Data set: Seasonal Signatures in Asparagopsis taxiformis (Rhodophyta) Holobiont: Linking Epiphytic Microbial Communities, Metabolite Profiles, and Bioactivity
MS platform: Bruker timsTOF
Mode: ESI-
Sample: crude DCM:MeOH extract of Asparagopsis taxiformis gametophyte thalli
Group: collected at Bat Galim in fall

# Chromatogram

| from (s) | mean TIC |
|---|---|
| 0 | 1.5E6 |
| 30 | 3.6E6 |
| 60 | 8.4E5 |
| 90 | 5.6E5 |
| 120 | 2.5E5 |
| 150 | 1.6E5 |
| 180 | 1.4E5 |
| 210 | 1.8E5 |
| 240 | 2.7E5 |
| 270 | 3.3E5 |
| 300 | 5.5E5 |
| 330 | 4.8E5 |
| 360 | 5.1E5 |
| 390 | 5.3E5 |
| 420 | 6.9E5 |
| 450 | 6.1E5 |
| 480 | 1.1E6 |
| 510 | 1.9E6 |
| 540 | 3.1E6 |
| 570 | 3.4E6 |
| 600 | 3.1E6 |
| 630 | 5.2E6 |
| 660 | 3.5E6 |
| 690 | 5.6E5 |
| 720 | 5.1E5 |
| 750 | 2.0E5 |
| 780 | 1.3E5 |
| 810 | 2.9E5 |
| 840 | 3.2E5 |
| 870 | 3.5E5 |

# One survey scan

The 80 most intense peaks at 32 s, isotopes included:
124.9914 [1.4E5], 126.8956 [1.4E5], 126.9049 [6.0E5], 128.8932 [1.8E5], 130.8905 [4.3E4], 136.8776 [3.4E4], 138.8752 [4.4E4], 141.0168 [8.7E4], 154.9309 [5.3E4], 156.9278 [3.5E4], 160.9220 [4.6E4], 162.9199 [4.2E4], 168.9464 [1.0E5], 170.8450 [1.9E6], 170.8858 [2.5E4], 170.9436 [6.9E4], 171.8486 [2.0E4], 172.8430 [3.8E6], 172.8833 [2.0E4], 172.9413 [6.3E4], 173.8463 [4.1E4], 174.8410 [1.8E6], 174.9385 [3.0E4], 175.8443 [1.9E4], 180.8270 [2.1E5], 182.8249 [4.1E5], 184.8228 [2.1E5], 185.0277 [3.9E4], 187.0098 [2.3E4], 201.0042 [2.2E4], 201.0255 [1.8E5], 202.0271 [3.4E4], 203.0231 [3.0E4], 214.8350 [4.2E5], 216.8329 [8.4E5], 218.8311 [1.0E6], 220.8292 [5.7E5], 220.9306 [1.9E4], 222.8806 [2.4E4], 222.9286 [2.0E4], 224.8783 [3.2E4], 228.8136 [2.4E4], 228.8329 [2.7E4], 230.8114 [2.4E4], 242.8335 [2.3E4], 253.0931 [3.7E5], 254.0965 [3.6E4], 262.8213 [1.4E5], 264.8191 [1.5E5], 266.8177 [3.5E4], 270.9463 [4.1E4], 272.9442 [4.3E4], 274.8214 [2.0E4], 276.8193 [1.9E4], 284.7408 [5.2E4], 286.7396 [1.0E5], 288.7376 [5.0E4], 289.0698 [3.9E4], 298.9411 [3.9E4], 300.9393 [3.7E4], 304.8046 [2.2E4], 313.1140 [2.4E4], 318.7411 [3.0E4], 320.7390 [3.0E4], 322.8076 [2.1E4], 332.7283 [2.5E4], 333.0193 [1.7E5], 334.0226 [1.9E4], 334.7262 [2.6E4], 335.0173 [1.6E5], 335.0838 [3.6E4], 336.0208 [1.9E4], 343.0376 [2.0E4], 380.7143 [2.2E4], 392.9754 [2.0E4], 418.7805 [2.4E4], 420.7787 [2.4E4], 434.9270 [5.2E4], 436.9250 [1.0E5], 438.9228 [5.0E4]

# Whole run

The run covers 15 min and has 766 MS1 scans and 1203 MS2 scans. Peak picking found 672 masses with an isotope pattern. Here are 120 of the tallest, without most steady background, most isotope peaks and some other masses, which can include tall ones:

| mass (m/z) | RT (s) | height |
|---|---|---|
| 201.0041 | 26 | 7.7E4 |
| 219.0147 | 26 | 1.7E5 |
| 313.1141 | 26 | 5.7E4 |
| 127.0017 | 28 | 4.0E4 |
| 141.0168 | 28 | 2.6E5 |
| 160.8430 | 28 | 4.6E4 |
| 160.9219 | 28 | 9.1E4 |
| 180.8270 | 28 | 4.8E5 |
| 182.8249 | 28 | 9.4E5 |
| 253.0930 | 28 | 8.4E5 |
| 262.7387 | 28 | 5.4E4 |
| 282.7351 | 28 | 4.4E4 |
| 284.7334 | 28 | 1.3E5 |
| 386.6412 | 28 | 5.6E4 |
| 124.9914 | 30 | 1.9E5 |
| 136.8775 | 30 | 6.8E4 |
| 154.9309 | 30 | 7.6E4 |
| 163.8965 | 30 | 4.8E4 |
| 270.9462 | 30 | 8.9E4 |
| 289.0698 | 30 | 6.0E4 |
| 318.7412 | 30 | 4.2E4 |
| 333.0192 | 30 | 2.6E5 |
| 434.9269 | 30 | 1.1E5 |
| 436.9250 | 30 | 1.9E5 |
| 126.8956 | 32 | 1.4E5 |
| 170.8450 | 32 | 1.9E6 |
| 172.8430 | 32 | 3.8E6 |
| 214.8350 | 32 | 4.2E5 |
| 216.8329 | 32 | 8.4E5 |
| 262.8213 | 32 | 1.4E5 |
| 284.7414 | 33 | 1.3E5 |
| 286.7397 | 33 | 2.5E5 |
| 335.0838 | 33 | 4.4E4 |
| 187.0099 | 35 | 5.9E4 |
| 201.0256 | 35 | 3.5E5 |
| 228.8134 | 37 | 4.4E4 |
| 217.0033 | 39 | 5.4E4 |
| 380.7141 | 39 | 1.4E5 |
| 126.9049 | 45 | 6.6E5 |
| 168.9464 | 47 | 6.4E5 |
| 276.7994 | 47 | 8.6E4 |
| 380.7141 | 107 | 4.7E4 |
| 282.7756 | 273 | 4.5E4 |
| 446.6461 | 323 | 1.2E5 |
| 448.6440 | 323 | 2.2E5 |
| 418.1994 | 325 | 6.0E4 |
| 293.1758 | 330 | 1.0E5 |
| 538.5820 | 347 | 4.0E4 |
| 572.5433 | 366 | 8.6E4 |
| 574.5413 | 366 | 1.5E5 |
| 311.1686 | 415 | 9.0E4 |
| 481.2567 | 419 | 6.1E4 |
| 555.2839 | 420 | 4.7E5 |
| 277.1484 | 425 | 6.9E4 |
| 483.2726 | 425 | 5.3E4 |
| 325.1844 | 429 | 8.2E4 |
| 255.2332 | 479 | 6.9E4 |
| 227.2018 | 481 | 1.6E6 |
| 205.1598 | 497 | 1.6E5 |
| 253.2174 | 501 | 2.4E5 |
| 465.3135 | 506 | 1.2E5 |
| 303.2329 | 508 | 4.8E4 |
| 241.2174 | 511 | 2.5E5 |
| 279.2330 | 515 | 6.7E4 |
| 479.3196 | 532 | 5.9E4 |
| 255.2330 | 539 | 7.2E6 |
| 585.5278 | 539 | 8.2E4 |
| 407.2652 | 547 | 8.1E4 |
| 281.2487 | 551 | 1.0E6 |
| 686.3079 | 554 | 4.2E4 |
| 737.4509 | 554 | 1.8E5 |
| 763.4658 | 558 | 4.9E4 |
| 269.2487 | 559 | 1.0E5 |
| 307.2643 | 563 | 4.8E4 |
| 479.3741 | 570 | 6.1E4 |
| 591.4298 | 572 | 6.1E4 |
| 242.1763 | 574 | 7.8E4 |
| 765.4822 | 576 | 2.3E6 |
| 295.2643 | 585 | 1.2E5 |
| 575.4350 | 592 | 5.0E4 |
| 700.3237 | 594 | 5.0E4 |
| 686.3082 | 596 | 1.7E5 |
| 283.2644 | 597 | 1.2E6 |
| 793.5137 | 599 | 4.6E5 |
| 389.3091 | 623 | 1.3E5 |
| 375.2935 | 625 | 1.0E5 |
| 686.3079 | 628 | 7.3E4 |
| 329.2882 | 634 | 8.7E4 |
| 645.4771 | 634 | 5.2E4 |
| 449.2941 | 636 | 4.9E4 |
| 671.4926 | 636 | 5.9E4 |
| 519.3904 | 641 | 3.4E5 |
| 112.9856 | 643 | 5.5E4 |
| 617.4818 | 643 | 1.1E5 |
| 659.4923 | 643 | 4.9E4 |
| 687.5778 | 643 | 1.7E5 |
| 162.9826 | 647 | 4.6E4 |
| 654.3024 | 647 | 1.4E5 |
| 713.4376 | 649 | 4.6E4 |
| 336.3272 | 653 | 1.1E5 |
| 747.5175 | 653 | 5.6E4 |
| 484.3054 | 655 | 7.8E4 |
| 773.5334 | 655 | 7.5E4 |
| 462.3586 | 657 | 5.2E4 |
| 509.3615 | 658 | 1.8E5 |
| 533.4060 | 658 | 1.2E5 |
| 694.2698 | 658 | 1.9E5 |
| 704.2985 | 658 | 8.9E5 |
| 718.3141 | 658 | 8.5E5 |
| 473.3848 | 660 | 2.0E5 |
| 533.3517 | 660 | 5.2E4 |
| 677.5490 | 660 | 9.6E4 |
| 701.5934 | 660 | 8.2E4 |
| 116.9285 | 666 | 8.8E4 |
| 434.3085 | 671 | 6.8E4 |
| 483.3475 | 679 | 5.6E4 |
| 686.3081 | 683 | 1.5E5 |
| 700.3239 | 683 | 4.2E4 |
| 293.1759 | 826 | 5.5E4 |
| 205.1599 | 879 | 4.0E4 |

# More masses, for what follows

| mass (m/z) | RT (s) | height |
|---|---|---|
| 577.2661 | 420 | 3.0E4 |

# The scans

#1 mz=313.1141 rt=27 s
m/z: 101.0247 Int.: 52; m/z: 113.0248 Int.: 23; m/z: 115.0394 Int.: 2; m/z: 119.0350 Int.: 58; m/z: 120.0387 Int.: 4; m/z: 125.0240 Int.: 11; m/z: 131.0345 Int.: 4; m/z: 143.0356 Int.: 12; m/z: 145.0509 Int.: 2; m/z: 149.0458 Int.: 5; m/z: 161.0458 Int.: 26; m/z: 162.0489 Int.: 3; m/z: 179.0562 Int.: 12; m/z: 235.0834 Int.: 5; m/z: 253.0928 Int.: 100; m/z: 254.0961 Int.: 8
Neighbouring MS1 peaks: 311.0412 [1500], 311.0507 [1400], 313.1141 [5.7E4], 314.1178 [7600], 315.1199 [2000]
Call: Ion C11H21O10-, likely [M+CH3COO]- of C9H18O8; structure open.
Annotated peaks:
  m/z 253.0928 C9H17O8- (loss of C2H4O2)
  m/z 235.0834 C9H15O7- (loss of C2H6O3)
  m/z 179.0562 C6H11O6-
  m/z 161.0458 C6H9O5-
  m/z 149.0458 C5H9O5-
  m/z 143.0356 C6H7O4-
  m/z 131.0345 C5H7O4-
  m/z 125.0240 C6H5O3-
  m/z 119.0350 C4H7O4-
  m/z 113.0248 C5H5O3-
  m/z 101.0247 C4H5O3-
Possible structures for C9H18O8 [M+CH3COO]- (probability):
  19% 3-(2,3-dihydroxypropoxy)-6-(hydroxymethyl)oxane-2,4,5-triol, OCC(O)COC1C(O)OC(CO)C(O)C1O
  12% OCC(O)COC1OC(CO)C(O)C(O)C1O
  9% 2-(alpha-galactosyl)glycerol, OCC(CO)OC1OC(CO)C(O)C(O)C1O
  3% 6-(2,3-dihydroxypropoxymethyl)oxane-2,3,4,5-tetrol, OCC(O)COCC1OC(O)C(O)C(O)C1O
  57% something else

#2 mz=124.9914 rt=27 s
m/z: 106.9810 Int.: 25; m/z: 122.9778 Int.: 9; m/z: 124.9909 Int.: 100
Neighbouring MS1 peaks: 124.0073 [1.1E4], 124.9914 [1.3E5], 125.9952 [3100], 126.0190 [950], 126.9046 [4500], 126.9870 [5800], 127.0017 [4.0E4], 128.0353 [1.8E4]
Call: Ion C2H5O4S-, likely [M-H]- of C2H6O4S; structure open.
Annotated peaks:
  m/z 124.9909 C2H5O4S- (precursor)
  m/z 106.9810 C2H3O3S- (loss of H2O)
Possible structures for C2H6O4S [M-H]- (probability):
  50% Isethionic acid, O=S(=O)(O)CCO
  5% 1-hydroxyethane-1-sulfonic acid, CC(O)S(=O)(=O)O
  45% something else

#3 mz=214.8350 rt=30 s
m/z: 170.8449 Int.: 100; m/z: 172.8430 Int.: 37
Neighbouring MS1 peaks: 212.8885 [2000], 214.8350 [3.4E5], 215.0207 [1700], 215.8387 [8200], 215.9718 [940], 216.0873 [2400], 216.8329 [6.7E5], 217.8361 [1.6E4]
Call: Likely Dibromoacetic acid, O=C(O)C(Br)Br (C2H2Br2O2, [M-H]-). Class: Carboxylic acids and derivatives.
Annotated peaks:
  m/z 170.8449 CHBr2- (loss of CO2)
Possible structures for C2H2Br2O2 [M-H]- (probability):
  81% Dibromoacetic acid, O=C(O)C(Br)Br
  19% something else

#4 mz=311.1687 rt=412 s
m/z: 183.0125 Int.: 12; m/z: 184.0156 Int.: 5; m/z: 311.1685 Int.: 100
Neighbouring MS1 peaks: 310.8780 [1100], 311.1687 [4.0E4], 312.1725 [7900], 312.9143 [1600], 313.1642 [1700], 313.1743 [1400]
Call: Ion C17H27O3S-, likely [M-H]- of C17H28O3S; structure open.
Annotated peaks:
  m/z 311.1685 C17H27O3S- (precursor)
  m/z 183.0125 C8H7O3S-
Possible structures for C17H28O3S [M-H]- (probability):
  19% 4-undecan-2-ylbenzenesulfonic acid, CCCCCCCCCC(C)c1ccc(S(=O)(=O)O)cc1
  81% something else

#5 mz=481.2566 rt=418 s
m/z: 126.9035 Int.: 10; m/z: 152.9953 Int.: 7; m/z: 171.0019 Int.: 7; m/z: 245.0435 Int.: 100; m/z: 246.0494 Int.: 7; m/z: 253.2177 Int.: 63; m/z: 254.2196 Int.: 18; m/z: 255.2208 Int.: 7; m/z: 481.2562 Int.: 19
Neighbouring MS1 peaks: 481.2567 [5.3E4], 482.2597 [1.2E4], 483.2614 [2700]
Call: lysophosphatidylglycerol; LPG 16:1; C22H43O9P; [M-H]-.
Annotated peaks:
  m/z 481.2562 C22H42O9P- (precursor)
  m/z 253.2177 C16H29O2-
  m/z 245.0435 C6H14O8P-
  m/z 152.9953 C3H6O5P-

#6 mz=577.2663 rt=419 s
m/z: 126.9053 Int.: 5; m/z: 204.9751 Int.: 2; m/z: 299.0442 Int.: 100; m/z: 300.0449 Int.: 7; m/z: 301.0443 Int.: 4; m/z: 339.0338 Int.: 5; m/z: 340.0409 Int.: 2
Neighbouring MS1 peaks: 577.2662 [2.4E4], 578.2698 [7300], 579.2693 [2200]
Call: Tentatively the lipid SQMG 16:0 (C25H48O11S, [M+Na-2H]-). Another ion of the same compound would help confirm this.
Annotated peaks:
  m/z 299.0442 C9H15O9S-

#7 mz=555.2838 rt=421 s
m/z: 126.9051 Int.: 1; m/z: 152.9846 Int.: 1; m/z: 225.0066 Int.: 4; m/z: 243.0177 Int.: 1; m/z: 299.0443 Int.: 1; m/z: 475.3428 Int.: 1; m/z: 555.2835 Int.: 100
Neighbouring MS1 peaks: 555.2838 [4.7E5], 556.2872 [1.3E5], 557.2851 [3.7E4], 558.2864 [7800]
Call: Comes out with scan 6, and together they fit one molecule, C25H48O11S, as [M+Na-2H]- there and [M-H]- here. That would make the ion C25H47O11S-.
Annotated peaks:
  m/z 555.2835 C25H47O11S- (precursor)
  m/z 299.0443 C9H15O9S-
  m/z 243.0177 C6H11O8S-
  m/z 225.0066 C6H9O7S-

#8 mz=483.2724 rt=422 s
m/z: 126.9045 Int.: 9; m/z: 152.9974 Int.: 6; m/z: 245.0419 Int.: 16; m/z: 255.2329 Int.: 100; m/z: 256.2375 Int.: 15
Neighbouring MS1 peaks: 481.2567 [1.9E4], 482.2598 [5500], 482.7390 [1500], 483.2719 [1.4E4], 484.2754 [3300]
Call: lysophosphatidylglycerol; LPG 16:0; C22H45O9P; [M-H]-.
Annotated peaks:
  m/z 255.2329 C16H31O2-

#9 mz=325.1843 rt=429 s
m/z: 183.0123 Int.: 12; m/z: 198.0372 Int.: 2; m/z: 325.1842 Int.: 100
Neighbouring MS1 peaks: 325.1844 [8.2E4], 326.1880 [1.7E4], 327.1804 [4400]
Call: Ion C18H29O3S-, likely [M-H]- of C18H30O3S; structure open.
Annotated peaks:
  m/z 325.1842 C18H29O3S- (precursor)
  m/z 183.0123 C8H7O3S-
Possible structures for C18H30O3S [M-H]- (probability):
  18% 4-dodecan-2-ylbenzenesulfonic acid, CCCCCCCCCCC(C)c1ccc(S(=O)(=O)O)cc1
  12% 4-dodecan-3-ylbenzenesulfonic acid, CCCCCCCCCC(CC)c1ccc(S(=O)(=O)O)cc1
  5% 4-dodecan-4-ylbenzenesulfonic acid, CCCCCCCCC(CCC)c1ccc(S(=O)(=O)O)cc1
  3% 4-dodecan-5-ylbenzenesulfonic acid, CCCCCCCC(CCCC)c1ccc(S(=O)(=O)O)cc1
  62% something else

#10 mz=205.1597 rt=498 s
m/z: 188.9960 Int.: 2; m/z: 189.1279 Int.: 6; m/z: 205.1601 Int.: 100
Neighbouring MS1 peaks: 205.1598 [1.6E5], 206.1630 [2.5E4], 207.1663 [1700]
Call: Ion C14H21O-, likely [M-H]- of C14H22O; structure open. This scan alone may not settle the call.
Annotated peaks:
  m/z 205.1601 C14H21O- (precursor)
  m/z 189.1279 C13H17O- (loss of CH4)
Possible structures for C14H22O [M-H]- (probability):
  26% 2,6-Di-tert-butylphenol, CC(C)(C)c1cccc(C(C)(C)C)c1O
  8% 2,4-di-tert-Butylphenol, CC(C)(C)c1ccc(O)c(C(C)(C)C)c1
  5% 2,5-Di-tert-butylphenol, CC(C)(C)c1ccc(C(C)(C)C)c(O)c1
  61% something else

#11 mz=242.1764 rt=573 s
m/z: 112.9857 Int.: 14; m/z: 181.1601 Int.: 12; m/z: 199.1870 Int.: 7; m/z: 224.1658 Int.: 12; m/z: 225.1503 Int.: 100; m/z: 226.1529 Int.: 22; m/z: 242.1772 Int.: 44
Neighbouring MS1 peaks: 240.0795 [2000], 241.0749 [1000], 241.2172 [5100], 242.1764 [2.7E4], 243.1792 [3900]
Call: Ion C13H24NO3-, likely [M-H]- of C13H25NO3; structure open. Class: Fatty Acyls.
Annotated peaks:
  m/z 242.1772 C13H24NO3- (precursor)
  m/z 225.1503 C13H21O3- (loss of NH3)
  m/z 224.1658 C13H22NO2- (loss of H2O)
  m/z 181.1601 C12H21O- (loss of CH3NO2)
Possible structures for C13H25NO3 [M-H]- (probability):
  18% 13-amino-13-oxotridecanoic acid, NC(=O)CCCCCCCCCCCC(=O)O (in silico)
  82% something else

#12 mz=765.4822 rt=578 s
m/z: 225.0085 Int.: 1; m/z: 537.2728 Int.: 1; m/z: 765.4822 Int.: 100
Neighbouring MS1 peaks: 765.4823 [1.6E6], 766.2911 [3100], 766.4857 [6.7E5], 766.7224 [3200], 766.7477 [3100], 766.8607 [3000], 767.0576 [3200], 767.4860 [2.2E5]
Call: Likely the lipid SQDG 30:0 (C39H74O12S, [M-H]-).
Annotated peaks:
  m/z 765.4822 C39H73O12S- (precursor)
  m/z 537.2728 C25H45O10S-
  m/z 225.0085 C6H9O7S-

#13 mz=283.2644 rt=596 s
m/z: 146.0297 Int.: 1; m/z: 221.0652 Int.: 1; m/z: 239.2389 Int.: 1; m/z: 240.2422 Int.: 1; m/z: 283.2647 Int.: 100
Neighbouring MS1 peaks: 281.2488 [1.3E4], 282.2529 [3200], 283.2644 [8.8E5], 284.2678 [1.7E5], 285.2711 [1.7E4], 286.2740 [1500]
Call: Ion C18H35O2-, likely [M-H]- of C18H36O2; structure open.

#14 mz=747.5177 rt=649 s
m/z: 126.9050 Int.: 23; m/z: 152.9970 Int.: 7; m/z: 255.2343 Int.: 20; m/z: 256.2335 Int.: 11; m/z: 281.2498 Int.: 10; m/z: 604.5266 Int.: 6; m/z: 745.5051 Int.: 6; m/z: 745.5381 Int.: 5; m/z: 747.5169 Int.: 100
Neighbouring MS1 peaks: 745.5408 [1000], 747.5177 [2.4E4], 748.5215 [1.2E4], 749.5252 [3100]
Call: phosphatidylglycerol (or its isomer BMP); PG 16:0_18:1; C40H77O10P; [M-H]-.
Annotated peaks:
  m/z 747.5169 C40H76O10P- (precursor)
  m/z 281.2498 C18H33O2-

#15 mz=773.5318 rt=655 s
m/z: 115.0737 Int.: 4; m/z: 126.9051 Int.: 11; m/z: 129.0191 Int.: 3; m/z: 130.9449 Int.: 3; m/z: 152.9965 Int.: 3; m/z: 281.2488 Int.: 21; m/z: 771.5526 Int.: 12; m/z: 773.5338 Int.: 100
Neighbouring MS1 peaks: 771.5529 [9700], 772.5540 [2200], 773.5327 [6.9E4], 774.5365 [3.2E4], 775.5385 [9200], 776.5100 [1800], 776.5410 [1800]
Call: Fragments are those of a phosphatidylglycerol (or its isomer BMP). Mass fits PG 18:1_18:1, C42H79O10P, as [M-H]-. Double-bond positions are not determined.
Annotated peaks:
  m/z 773.5338 C42H78O10P- (precursor)
  m/z 281.2488 C18H33O2-
  m/z 152.9965 C3H6O5P-
  m/z 129.0191 C5H5O4-

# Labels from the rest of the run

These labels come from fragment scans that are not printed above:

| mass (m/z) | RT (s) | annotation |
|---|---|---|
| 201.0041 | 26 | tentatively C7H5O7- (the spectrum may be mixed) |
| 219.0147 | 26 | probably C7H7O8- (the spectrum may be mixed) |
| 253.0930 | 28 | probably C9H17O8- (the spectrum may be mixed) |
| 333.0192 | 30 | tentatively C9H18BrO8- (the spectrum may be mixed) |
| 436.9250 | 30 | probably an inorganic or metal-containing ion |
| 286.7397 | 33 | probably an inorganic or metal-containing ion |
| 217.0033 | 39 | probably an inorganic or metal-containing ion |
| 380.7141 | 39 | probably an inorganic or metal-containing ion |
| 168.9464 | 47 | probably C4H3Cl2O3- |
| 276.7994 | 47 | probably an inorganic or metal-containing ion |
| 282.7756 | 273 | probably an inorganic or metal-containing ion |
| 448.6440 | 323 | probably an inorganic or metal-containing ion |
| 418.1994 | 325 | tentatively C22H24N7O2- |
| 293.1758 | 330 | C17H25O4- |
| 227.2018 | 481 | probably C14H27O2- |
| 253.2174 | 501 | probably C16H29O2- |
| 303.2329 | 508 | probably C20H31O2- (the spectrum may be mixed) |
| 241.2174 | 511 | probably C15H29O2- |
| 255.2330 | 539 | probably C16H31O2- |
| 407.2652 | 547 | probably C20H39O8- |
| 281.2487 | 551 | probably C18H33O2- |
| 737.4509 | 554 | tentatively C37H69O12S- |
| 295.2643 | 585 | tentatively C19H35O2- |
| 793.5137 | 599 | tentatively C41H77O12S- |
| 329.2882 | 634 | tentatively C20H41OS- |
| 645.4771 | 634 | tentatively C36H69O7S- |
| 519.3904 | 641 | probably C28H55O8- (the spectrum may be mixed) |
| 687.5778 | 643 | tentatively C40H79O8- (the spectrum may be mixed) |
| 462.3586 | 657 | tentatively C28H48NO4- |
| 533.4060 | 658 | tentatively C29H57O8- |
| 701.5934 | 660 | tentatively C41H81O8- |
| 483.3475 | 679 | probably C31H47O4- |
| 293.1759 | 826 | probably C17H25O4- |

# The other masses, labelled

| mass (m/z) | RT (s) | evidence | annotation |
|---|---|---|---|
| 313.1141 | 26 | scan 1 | probably C9H18O8 [M+CH3COO]- |
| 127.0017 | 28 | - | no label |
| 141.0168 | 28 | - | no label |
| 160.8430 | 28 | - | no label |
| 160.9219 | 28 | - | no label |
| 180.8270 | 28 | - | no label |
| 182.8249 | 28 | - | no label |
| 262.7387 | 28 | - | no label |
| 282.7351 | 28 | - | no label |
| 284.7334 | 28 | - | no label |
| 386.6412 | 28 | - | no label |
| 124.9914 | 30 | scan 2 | probably C2H6O4S [M-H]- |
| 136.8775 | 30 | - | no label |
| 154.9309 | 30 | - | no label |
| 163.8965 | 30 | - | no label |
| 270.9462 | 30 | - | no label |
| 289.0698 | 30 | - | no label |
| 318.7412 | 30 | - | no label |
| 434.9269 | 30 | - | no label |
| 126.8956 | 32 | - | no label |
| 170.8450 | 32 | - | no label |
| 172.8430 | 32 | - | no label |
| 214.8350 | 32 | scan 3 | likely Dibromoacetic acid, C2H2Br2O2 [M-H]- |
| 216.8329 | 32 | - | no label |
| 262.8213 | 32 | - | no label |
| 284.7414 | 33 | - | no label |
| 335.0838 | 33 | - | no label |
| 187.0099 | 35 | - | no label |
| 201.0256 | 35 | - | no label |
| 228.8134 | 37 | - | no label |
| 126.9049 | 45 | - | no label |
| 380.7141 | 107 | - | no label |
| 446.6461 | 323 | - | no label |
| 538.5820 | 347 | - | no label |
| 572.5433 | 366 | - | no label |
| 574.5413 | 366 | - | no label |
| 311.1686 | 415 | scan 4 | probably C17H28O3S [M-H]- |
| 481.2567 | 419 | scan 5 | LPG 16:1, C22H43O9P [M-H]- |
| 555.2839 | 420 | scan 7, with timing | probably [M-H]- of the molecule that gives 577.2661 (tentatively SQMG 16:0) |
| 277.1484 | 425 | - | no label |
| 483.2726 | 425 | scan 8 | LPG 16:0, C22H45O9P [M-H]- |
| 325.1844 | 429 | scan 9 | probably C18H30O3S [M-H]- |
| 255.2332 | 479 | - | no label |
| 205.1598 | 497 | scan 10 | probably C14H22O [M-H]- |
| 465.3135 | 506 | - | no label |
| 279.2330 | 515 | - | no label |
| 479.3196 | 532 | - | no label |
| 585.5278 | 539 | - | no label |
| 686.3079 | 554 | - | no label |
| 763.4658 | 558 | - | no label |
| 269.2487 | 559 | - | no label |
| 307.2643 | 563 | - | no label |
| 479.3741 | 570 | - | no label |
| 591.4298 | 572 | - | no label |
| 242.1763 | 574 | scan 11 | probably C13H25NO3 [M-H]- |
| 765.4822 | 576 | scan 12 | likely SQDG 30:0, C39H74O12S [M-H]- |
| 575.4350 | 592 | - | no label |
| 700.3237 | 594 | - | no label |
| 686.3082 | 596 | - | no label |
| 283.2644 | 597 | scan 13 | probably C18H36O2 [M-H]- |
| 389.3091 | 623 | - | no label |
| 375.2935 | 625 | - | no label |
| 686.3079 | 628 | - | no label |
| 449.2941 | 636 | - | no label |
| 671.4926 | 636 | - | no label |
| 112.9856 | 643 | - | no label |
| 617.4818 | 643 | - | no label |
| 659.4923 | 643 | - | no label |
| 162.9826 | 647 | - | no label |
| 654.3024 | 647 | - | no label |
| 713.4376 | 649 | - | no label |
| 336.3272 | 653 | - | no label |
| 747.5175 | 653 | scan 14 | PG 16:0_18:1 or its isomer BMP, C40H77O10P [M-H]- |
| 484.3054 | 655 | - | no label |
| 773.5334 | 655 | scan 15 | PG 18:1_18:1 or its isomer BMP, C42H79O10P [M-H]- |
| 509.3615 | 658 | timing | probably [M+Cl]- of the molecule that gives 533.4060 (tentatively C27H54O6) |
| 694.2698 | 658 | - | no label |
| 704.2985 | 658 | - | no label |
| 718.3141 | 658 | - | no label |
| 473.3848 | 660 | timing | probably [M-H]- of the molecule that gives 533.4060 (tentatively C27H54O6) |
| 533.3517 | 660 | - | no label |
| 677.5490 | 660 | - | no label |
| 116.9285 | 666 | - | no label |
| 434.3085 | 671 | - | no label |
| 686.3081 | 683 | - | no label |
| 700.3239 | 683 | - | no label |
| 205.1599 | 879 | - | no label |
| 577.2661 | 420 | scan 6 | tentatively SQMG 16:0, C25H48O11S [M+Na-2H]- |

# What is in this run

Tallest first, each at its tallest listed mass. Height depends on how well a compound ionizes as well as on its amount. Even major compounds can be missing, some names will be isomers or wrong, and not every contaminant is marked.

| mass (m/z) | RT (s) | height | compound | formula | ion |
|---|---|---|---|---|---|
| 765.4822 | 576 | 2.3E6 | likely SQDG 30:0 | C39H74O12S | [M-H]- |
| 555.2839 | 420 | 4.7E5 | tentatively SQMG 16:0 | C25H48O11S | probably [M-H]- |
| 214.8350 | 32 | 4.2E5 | likely Dibromoacetic acid | C2H2Br2O2 | [M-H]- |
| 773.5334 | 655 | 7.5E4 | PG 18:1_18:1 or its isomer BMP | C42H79O10P | [M-H]- |
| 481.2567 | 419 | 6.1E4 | LPG 16:1 | C22H43O9P | [M-H]- |
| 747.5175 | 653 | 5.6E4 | PG 16:0_18:1 or its isomer BMP | C40H77O10P | [M-H]- |
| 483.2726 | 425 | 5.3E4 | LPG 16:0 | C22H45O9P | [M-H]- |